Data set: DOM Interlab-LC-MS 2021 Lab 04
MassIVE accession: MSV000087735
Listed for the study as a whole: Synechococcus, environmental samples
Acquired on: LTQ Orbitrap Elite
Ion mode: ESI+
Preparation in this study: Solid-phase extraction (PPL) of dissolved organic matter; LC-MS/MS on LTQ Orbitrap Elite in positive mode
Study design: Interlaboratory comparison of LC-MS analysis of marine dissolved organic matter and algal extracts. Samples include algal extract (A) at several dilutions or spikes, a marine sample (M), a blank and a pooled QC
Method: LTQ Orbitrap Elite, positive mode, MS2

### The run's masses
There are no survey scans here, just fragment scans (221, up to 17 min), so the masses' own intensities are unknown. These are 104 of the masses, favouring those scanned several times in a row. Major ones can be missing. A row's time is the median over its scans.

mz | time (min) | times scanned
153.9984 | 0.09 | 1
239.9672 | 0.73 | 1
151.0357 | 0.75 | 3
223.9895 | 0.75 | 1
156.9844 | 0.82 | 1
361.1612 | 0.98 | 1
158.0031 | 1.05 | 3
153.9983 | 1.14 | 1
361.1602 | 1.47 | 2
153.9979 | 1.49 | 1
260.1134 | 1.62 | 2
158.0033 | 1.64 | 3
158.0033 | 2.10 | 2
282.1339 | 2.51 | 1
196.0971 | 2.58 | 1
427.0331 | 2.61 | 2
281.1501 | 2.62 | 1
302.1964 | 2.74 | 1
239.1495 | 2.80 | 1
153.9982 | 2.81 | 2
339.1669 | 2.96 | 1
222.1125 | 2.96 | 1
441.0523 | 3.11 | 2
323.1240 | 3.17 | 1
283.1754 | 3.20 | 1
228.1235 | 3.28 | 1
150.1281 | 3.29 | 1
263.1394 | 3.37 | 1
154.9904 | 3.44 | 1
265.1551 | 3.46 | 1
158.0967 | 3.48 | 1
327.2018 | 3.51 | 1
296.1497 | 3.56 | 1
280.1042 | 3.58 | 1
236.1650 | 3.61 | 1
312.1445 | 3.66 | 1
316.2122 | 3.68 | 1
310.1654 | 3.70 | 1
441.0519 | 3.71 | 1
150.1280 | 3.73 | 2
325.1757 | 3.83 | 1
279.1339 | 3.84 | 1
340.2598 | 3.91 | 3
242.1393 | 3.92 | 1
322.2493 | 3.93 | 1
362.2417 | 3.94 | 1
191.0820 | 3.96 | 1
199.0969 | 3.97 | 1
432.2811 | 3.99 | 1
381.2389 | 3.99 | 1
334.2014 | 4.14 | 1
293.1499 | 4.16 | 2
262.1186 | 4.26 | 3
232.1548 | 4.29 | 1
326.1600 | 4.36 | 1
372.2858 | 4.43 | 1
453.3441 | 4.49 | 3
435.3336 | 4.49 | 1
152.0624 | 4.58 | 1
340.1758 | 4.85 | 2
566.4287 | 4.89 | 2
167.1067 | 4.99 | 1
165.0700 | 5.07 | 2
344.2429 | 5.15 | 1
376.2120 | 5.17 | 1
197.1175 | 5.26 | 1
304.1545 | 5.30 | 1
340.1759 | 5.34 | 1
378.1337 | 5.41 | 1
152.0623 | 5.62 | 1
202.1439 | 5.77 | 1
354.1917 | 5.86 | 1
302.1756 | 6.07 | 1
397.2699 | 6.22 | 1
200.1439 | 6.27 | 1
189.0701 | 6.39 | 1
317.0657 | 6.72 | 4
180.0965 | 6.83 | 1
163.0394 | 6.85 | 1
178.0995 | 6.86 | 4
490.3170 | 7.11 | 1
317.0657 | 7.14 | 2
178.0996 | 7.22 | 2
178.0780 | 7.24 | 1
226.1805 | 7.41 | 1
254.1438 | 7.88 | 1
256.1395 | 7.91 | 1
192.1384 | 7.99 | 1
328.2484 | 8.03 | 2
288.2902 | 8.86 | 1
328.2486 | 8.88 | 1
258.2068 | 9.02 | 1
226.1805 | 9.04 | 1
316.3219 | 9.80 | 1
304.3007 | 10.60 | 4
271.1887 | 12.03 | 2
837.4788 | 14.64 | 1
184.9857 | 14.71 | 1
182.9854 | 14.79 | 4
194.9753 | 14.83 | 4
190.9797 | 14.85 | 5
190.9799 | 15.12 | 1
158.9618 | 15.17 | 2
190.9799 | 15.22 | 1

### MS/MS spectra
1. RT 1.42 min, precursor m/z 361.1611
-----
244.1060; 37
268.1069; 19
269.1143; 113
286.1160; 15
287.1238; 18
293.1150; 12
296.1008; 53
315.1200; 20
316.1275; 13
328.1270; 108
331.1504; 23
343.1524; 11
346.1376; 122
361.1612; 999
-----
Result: C15H25N2O8+; most likely C15H24N2O8 as [M+H]+. No structure assigned. Estimated probability 0.94. Class: Carboxylic acids and derivatives.
Annotated peaks: 244.1060 C10H16N2O5+• | 268.1069 C12H16N2O5+• | 269.1143 C12H17N2O5+ loss of C3H8O3 | 286.1160 C12H18N2O6+• | 287.1238 C12H19N2O6+ loss of C3H6O2 | 293.1150 C14H17N2O5+ | 296.1008 C13H16N2O6+• | 315.1200 C13H19N2O7+ loss of C2H6O | 316.1275 C13H20N2O7+• | 328.1270 C14H20N2O7+• | 331.1504 C14H23N2O7+ loss of CH2O | 343.1524 C15H23N2O7+ loss of H2O | 346.1376 C14H22N2O8+• | 361.1612 C15H25N2O8+ precursor

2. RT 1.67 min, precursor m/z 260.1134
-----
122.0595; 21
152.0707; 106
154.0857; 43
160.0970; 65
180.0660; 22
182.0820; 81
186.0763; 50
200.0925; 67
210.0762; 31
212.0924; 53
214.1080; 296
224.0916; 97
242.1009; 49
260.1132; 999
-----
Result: C11H18NO6+; most likely C11H17NO6 as [M+H]+. No structure assigned. Estimated probability 0.93. Class: Carboxylic acids and derivatives.
Annotated peaks: 122.0595 C7H8NO+ | 152.0707 C8H10NO2+ | 160.0970 C7H14NO3+ | 180.0660 C9H10NO3+ | 182.0820 C9H12NO3+ loss of C2H6O3 | 186.0763 C8H12NO4+ loss of C3H6O2 | 200.0925 C9H14NO4+ loss of C2H4O2 | 210.0762 C10H12NO4+ | 212.0924 C10H14NO4+ loss of CH4O2 | 214.1080 C10H16NO4+ loss of CH2O2 | 224.0916 C11H14NO4+ loss of 2 H2O | 260.1132 C11H18NO6+ precursor

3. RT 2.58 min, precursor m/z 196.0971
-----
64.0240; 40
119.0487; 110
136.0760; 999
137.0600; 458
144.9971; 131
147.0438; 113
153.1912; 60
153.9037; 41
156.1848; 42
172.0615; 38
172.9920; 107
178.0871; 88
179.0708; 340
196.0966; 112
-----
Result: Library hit: Tyrosine methyl ester; C10H13NO3; [M+H]+; COC(=O)C(N)Cc1ccc(O)cc1. (Carboxylic acids and derivatives).
Annotated peaks: 119.0487 C8H7O+ loss of C2H7NO2 | 136.0760 C8H10NO+ tyrosine immonium | 137.0600 C8H9O2+ loss of C2H5NO | 147.0438 C9H7O2+ | 179.0708 C10H11O3+ loss of NH3 | 196.0966 C10H14NO3+ precursor

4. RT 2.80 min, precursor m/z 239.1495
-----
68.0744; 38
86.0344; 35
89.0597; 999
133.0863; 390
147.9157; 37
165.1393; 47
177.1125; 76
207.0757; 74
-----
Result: [M+H]+ of C10H22O6, probably pentaethylene glycol, OCCOCCOCCOCCOCCO. Estimated probability 0.88.
Annotated peaks: 89.0597 C4H9O2+ | 133.0863 C6H13O3+ | 177.1125 C8H17O4+ loss of C2H6O2
Structure candidates for C10H22O6 [M+H]+, most likely first: pentaethylene glycol, OCCOCCOCCOCCOCCO: 0.88 | something else: 0.12

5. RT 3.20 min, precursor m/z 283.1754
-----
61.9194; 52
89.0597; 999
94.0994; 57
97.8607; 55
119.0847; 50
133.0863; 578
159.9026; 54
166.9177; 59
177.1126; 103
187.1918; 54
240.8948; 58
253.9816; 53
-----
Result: [M+H]+ of C12H26O7, probably Hexaethylene glycol, OCCOCCOCCOCCOCCOCCO. Estimated probability 0.80.
Annotated peaks: 89.0597 C4H9O2+ | 133.0863 C6H13O3+ | 177.1126 C8H17O4+
Structure candidates for C12H26O7 [M+H]+, most likely first: Hexaethylene glycol, OCCOCCOCCOCCOCCOCCO: 0.80 | something else: 0.20

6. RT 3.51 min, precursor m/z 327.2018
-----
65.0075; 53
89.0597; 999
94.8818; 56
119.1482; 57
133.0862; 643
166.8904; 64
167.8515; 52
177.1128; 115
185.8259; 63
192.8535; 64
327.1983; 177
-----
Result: [M+H]+ of C14H30O8: heptaethylene glycol, OCCOCCOCCOCCOCCOCCOCCO. Estimated probability 0.95. Class: Organooxygen compounds.
Annotated peaks: 89.0597 C4H9O2+ | 133.0862 C6H13O3+ | 177.1128 C8H17O4+
Structure candidates for C14H30O8 [M+H]+, most likely first: heptaethylene glycol, OCCOCCOCCOCCOCCOCCOCCO: 0.95 | something else: 0.05

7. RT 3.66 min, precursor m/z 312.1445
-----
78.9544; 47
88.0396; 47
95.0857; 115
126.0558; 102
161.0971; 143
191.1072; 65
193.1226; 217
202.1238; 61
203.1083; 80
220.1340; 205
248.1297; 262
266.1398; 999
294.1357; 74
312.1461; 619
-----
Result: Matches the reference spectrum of 3-Pyrrolidineacetic acid, 2-carboxy-4-[(1Z,3E,5R)-5-carboxy-1-methyl-1,3-hexadien-1-yl]-, (2S,3S,4S)-. Formula C15H21NO6, ion [M+H]+, structure CC(=CC=CC(C)C(=O)O)C1CNC(C(=O)O)C1CC(=O)O.
Annotated peaks: 88.0396 C3H6NO2+ | 95.0857 C7H11+ | 126.0558 C6H8NO2+ | 161.0971 C11H13O+ | 191.1072 C12H15O2+ | 193.1226 C12H17O2+ | 202.1238 C13H16NO+ | 220.1340 C13H18NO2+ loss of C2H4O4 | 248.1297 C14H18NO3+ loss of CH2O2 + H2O | 266.1398 C14H20NO4+ loss of CH2O2 | 294.1357 C15H20NO5+ loss of H2O | 312.1461 C15H22NO6+ precursor

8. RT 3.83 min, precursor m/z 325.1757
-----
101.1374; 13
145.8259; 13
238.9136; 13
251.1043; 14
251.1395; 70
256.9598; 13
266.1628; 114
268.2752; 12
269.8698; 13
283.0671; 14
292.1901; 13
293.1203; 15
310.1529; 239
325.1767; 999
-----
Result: C16H25N2O5+; most likely C16H24N2O5 as [M+H]+. No structure assigned. This scan alone may not settle the call. Estimated probability 0.80.
Annotated peaks: 251.1043 C12H15N2O4+ loss of C4H10O | 251.1395 C13H19N2O3+ loss of C3H6O2 | 266.1628 C14H22N2O3+• | 310.1529 C15H22N2O5+• | 325.1767 C16H25N2O5+ precursor
Structure candidates for C16H24N2O5 [M+H]+, most likely first: COC1=C(NC2=CCCCC2)CC(O)(CO)CC1=NCC(=O)O (in silico): 0.12 | something else: 0.88

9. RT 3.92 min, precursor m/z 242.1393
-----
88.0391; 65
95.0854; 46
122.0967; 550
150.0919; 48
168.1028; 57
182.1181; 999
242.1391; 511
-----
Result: Tentatively C=C(C)C1CNC(C(=O)OC)C1CC(=O)OC (C12H19NO4, [M+H]+). Estimated probability 0.62. Class: Carboxylic acids and derivatives.
Annotated peaks: 88.0391 C3H6NO2+ | 95.0854 C7H11+ | 122.0967 C8H12N+ | 150.0919 C9H12NO+ loss of C3H8O3 | 168.1028 C9H14NO2+ loss of C3H6O2 | 182.1181 C10H16NO2+ loss of C2H4O2 | 242.1391 C12H20NO4+ precursor
Structure candidates for C12H19NO4 [M+H]+, most likely first: C=C(C)C1CNC(C(=O)OC)C1CC(=O)OC: 0.62 | something else: 0.38

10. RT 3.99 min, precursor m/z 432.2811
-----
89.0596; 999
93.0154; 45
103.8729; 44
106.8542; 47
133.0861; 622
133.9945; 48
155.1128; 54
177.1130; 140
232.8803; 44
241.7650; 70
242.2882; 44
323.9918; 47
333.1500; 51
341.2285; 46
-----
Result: [M+NH4]+ of C18H38O10, probably Nonaethylene glycol, OCCOCCOCCOCCOCCOCCOCCOCCOCCO. This scan alone may not settle the call. Estimated probability 0.72.
Annotated peaks: 89.0596 C4H9O2+ | 133.0861 C6H13O3+ | 177.1130 C8H17O4+
Structure candidates for C18H38O10 [M+NH4]+, most likely first: Nonaethylene glycol, OCCOCCOCCOCCOCCOCCOCCOCCOCCO: 0.72 | something else: 0.28

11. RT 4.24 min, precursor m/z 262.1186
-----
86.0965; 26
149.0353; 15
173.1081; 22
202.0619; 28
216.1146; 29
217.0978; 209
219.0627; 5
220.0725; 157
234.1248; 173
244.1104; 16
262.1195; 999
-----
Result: Level 2: Imazapyr | C13H15N3O3 | [M+H]+ | CC(C)C1(C)N=C(c2ncccc2C(=O)O)NC1=O.
Annotated peaks: 86.0965 C5H12N+ | 173.1081 C11H13N2+ loss of C2H3NO3 | 202.0619 C10H8N3O2+ loss of C3H8O | 216.1146 C12H14N3O+ loss of CH2O2 | 217.0978 C12H13N2O2+ loss of CH3NO | 220.0725 C10H10N3O3+ loss of C3H6 | 234.1248 C12H16N3O2+ loss of CO | 262.1195 C13H16N3O3+ precursor

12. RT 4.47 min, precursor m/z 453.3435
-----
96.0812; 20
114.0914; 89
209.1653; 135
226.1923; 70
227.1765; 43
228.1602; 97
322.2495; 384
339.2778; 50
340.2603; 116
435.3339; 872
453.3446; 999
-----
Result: Tentatively O=C1CCCCCNC(=O)CCCCCNC(=O)CCCCCNC(=O)CCCCCN1 (C24H44N4O4, [M+H]+). Estimated probability 0.64.
Annotated peaks: 114.0914 C6H12NO+ | 209.1653 C12H21N2O+ | 226.1923 C12H24N3O+ | 227.1765 C12H23N2O2+ | 228.1602 C12H22NO3+ | 322.2495 C18H32N3O2+ | 340.2603 C18H34N3O3+ | 435.3339 C24H43N4O3+ loss of H2O | 453.3446 C24H45N4O4+ precursor
Structure candidates for C24H44N4O4 [M+H]+, most likely first: O=C1CCCCCNC(=O)CCCCCNC(=O)CCCCCNC(=O)CCCCCN1: 0.64 | something else: 0.36

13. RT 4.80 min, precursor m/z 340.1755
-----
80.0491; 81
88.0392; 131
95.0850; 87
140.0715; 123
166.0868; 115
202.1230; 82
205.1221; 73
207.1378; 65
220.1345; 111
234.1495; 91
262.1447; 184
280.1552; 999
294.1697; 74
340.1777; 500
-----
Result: C17H26NO6+; most likely C17H25NO6 as [M+H]+. No structure assigned. Estimated probability 0.86. Class: Carboxylic acids and derivatives.
Annotated peaks: 80.0491 C5H6N+ | 88.0392 C3H6NO2+ | 95.0850 C7H11+ | 140.0715 C7H10NO2+ | 166.0868 C9H12NO2+ | 202.1230 C13H16NO+ | 205.1221 C13H17O2+ | 207.1378 C13H19O2+ | 220.1345 C13H18NO2+ | 234.1495 C14H20NO2+ | 262.1447 C15H20NO3+ loss of C2H6O3 | 280.1552 C15H22NO4+ loss of C2H4O2 | 294.1697 C16H24NO4+ loss of CH2O2 | 340.1777 C17H26NO6+ precursor

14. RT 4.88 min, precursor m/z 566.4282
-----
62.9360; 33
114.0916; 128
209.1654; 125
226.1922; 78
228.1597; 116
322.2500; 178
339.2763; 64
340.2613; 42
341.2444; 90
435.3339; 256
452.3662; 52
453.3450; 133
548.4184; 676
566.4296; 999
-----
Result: Tentatively O=C1CCCCCNC(=O)CCCCCNC(=O)CCCCCNC(=O)CCCCCNC(=O)CCCCCN1 (C30H55N5O5, [M+H]+). Estimated probability 0.56.
Annotated peaks: 114.0916 C6H12NO+ | 209.1654 C12H21N2O+ | 226.1922 C12H24N3O+ | 228.1597 C12H22NO3+ | 322.2500 C18H32N3O2+ | 339.2763 C18H35N4O2+ | 340.2613 C18H34N3O3+ | 341.2444 C18H33N2O4+ | 435.3339 C24H43N4O3+ | 452.3662 C29H46N3O+ | 453.3450 C24H45N4O4+ | 548.4184 C30H54N5O4+ loss of H2O | 566.4296 C30H56N5O5+ precursor
Structure candidates for C30H55N5O5 [M+H]+, most likely first: O=C1CCCCCNC(=O)CCCCCNC(=O)CCCCCNC(=O)CCCCCNC(=O)CCCCCN1: 0.56 | something else: 0.44

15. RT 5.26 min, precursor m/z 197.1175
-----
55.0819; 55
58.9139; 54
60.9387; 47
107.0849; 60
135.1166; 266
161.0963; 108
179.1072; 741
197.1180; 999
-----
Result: [M+H]+ of C11H16O3, probably Loliolide, CC1(C)CC(O)CC2(C)OC(=O)C=C12. Estimated probability 0.78.
Annotated peaks: 107.0849 C8H11+ loss of C3H6O3 | 135.1166 C10H15+ loss of CH2O3 | 161.0963 C11H13O+ loss of 2 H2O | 179.1072 C11H15O2+ loss of H2O | 197.1180 C11H17O3+ precursor
Structure candidates for C11H16O3 [M+H]+, most likely first: Loliolide, CC1(C)CC(O)CC2(C)OC(=O)C=C12: 0.78 | something else: 0.22

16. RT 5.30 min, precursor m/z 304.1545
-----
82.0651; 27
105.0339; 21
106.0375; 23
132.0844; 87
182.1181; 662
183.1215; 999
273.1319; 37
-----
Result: Tentatively Cocaine, COC(=O)C1C(OC(=O)c2ccccc2)CC2CCC1N2C (C17H21NO4, [M+H]+). Some main peaks are unassigned, so the spectrum may be mixed.

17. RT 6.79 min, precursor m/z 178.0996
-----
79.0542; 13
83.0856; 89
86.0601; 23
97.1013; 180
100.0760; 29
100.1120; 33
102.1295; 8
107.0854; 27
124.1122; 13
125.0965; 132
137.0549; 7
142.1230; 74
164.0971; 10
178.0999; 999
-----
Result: Tentatively 8-chlorooctanamide, NC(=O)CCCCCCCCl (C8H16ClNO, [M+H]+). Estimated probability 0.63. Class: Fatty Acyls.
Annotated peaks: 79.0542 C6H7+ | 83.0856 C6H11+ loss of C2H6ClNO | 86.0601 C4H8NO+ loss of C4H9Cl | 97.1013 C7H13+ loss of CH4ClNO | 100.0760 C5H10NO+ loss of C3H7Cl | 100.1120 C6H14N+ loss of C2H3ClO | 124.1122 C8H14N+ | 142.1230 C8H16NO+ loss of HCl | 178.0999 C8H17ClNO+ precursor
Structure candidates for C8H16ClNO [M+H]+, most likely first: 8-chlorooctanamide, NC(=O)CCCCCCCCl: 0.63 | something else: 0.37

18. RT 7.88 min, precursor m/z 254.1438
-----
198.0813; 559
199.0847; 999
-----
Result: Tentatively Irgarol, CSc1nc(NC2CC2)nc(NC(C)(C)C)n1 (C11H19N5S, [M+H]+). Some main peaks are unassigned, so the spectrum may be mixed.

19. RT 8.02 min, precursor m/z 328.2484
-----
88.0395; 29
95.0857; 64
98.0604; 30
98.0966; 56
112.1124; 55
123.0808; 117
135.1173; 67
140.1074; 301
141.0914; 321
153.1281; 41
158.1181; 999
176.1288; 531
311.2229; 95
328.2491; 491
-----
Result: Level 3: C18H33NO4 | [M+H]+ | CC(C)CC1NC(=O)CCCCCCCC(C)OC(=O)CC1O or isomer.
Annotated peaks: 112.1124 C7H14N+ | 123.0808 C8H11O+ | 135.1173 C10H15+ | 140.1074 C8H14NO+ | 158.1181 C8H16NO2+ | 176.1288 C8H18NO3+ | 328.2491 C18H34NO4+ precursor

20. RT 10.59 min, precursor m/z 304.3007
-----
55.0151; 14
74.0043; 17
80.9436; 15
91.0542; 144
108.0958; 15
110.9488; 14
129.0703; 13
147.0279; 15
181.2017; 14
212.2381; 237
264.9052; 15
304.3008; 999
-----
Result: [M]+ of C21H38N: Benzododecinium, CCCCCCCCCCCC[N+](C)(C)Cc1ccccc1, or an isomer much like it. Estimated probability 0.94. Class: Benzene and substituted derivatives.
Annotated peaks: 91.0542 C7H7+ | 212.2381 C14H30N+ loss of C7H8 | 304.3008 C21H38N+ precursor

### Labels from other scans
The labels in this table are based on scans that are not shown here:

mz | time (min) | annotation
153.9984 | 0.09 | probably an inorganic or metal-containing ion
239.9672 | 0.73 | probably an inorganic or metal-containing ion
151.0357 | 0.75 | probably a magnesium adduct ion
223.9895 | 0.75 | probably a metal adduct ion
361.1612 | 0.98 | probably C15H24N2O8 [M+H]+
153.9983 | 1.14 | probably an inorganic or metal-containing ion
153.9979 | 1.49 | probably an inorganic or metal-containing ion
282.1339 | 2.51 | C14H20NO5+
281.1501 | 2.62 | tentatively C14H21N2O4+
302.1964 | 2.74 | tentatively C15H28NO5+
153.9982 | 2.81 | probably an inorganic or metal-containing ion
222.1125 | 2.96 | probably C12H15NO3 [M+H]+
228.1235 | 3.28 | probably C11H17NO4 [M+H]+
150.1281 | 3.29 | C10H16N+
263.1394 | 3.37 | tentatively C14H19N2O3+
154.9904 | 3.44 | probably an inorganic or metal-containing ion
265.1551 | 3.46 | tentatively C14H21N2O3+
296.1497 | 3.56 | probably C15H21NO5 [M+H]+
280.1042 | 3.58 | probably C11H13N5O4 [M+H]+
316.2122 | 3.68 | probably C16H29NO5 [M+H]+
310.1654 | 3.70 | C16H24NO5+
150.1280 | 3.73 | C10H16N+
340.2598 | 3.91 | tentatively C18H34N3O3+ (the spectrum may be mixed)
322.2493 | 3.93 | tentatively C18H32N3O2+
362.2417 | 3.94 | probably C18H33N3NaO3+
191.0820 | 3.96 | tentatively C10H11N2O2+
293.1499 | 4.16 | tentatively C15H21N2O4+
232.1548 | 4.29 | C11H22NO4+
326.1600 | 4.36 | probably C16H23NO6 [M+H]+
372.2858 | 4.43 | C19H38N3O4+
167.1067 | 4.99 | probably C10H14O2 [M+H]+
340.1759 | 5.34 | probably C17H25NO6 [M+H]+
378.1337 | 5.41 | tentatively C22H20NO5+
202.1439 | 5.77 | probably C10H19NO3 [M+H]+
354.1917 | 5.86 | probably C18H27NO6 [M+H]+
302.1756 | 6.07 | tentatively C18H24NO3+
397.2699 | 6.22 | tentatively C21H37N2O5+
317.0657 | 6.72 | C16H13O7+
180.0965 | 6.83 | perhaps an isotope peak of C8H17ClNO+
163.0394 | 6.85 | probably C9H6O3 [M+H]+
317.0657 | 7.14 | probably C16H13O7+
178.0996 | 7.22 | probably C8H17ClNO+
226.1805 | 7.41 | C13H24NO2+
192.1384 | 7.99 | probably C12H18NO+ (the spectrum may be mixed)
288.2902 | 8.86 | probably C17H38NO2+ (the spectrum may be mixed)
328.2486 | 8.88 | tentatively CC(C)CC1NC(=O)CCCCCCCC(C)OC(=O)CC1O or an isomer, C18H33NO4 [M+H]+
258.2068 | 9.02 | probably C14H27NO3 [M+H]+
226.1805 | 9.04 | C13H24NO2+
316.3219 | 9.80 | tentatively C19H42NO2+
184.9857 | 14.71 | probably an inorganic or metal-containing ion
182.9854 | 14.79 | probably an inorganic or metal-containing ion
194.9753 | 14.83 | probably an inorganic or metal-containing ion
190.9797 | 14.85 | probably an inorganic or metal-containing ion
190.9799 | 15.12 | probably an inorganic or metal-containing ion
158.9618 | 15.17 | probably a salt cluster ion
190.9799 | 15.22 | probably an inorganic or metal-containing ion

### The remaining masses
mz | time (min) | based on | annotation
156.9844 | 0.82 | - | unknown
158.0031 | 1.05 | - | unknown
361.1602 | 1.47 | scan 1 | probably C15H24N2O8 [M+H]+
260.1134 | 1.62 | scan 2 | probably C11H17NO6 [M+H]+
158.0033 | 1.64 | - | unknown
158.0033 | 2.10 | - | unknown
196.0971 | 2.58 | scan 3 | putatively Tyrosine methyl ester, C10H13NO3 [M+H]+
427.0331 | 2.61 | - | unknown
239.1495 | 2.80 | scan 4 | likely pentaethylene glycol, C10H22O6 [M+H]+, usually a lab contaminant
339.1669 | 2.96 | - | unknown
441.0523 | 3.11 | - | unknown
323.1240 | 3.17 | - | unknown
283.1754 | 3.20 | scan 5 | likely Hexaethylene glycol, C12H26O7 [M+H]+, usually a lab contaminant
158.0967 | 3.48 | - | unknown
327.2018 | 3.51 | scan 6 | heptaethylene glycol, C14H30O8 [M+H]+, usually a lab contaminant
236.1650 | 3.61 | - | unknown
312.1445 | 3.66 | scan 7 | putatively 3-Pyrrolidineacetic acid, 2-carboxy-4-[(1Z,3E,5R)-5-carboxy-1-methyl-1,3-hexadien-1-yl]-, (2S,3S,4S)-, C15H21NO6 [M+H]+
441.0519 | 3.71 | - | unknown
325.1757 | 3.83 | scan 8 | probably C16H24N2O5 [M+H]+
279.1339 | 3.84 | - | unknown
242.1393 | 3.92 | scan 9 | tentatively C=C(C)C1CNC(C(=O)OC)C1CC(=O)OC, C12H19NO4 [M+H]+
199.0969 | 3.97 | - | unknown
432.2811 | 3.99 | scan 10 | likely Nonaethylene glycol, C18H38O10 [M+NH4]+, usually a lab contaminant
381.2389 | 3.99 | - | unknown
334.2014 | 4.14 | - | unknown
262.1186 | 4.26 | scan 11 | putatively Imazapyr, C13H15N3O3 [M+H]+
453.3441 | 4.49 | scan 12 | tentatively O=C1CCCCCNC(=O)CCCCCNC(=O)CCCCCNC(=O)CCCCCN1, C24H44N4O4 [M+H]+, usually a lab contaminant
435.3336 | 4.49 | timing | probably [M+H-H2O]+ of the molecule that gives 453.3441 (tentatively O=C1CCCCCNC(=O)CCCCCNC(=O)CCCCCNC(=O)CCCCCN1), usually a lab contaminant
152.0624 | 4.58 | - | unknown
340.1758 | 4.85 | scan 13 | probably C17H25NO6 [M+H]+
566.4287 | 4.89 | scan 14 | tentatively O=C1CCCCCNC(=O)CCCCCNC(=O)CCCCCNC(=O)CCCCCNC(=O)CCCCCN1, C30H55N5O5 [M+H]+, usually a lab contaminant
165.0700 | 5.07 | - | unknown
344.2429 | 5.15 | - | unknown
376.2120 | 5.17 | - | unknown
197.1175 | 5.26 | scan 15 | likely Loliolide, C11H16O3 [M+H]+
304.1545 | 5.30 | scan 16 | tentatively Cocaine, C17H21NO4 [M+H]+ (the spectrum may be mixed)
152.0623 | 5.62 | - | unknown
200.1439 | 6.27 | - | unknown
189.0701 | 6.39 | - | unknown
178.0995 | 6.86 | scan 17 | tentatively 8-chlorooctanamide, C8H16ClNO [M+H]+
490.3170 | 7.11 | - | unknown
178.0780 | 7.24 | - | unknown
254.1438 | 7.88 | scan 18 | tentatively Irgarol, C11H19N5S [M+H]+ (the spectrum may be mixed)
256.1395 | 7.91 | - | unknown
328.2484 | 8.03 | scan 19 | tentatively CC(C)CC1NC(=O)CCCCCCCC(C)OC(=O)CC1O or an isomer, C18H33NO4 [M+H]+
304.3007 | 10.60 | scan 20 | Benzododecinium or an isomer, C21H38N [M]+, usually a lab contaminant
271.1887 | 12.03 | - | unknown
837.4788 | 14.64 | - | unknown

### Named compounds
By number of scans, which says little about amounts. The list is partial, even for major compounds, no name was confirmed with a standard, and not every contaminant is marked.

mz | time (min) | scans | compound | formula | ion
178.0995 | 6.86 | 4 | tentatively 8-chlorooctanamide | C8H16ClNO | [M+H]+
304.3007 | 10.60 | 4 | Benzododecinium or an isomer, usually a lab contaminant | C21H38N | [M]+
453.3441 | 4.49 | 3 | tentatively O=C1CCCCCNC(=O)CCCCCNC(=O)CCCCCNC(=O)CCCCCN1, usually a lab contaminant | C24H44N4O4 | [M+H]+
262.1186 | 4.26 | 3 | putatively Imazapyr | C13H15N3O3 | [M+H]+
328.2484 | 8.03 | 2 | tentatively CC(C)CC1NC(=O)CCCCCCCC(C)OC(=O)CC1O or an isomer | C18H33NO4 | [M+H]+
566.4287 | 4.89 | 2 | tentatively O=C1CCCCCNC(=O)CCCCCNC(=O)CCCCCNC(=O)CCCCCNC(=O)CCCCCN1, usually a lab contaminant | C30H55N5O5 | [M+H]+
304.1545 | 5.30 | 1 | tentatively Cocaine (the spectrum may be mixed) | C17H21NO4 | [M+H]+
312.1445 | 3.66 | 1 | putatively 3-Pyrrolidineacetic acid, 2-carboxy-4-[(1Z,3E,5R)-5-carboxy-1-methyl-1,3-hexadien-1-yl]-, (2S,3S,4S)- | C15H21NO6 | [M+H]+
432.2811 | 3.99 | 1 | likely Nonaethylene glycol, usually a lab contaminant | C18H38O10 | [M+NH4]+
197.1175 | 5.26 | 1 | likely Loliolide | C11H16O3 | [M+H]+
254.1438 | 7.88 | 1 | tentatively Irgarol (the spectrum may be mixed) | C11H19N5S | [M+H]+
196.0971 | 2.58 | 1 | putatively Tyrosine methyl ester | C10H13NO3 | [M+H]+
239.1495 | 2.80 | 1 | likely pentaethylene glycol, usually a lab contaminant | C10H22O6 | [M+H]+
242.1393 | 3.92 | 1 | tentatively C=C(C)C1CNC(C(=O)OC)C1CC(=O)OC | C12H19NO4 | [M+H]+
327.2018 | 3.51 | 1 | heptaethylene glycol, usually a lab contaminant | C14H30O8 | [M+H]+
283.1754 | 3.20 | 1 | likely Hexaethylene glycol, usually a lab contaminant | C12H26O7 | [M+H]+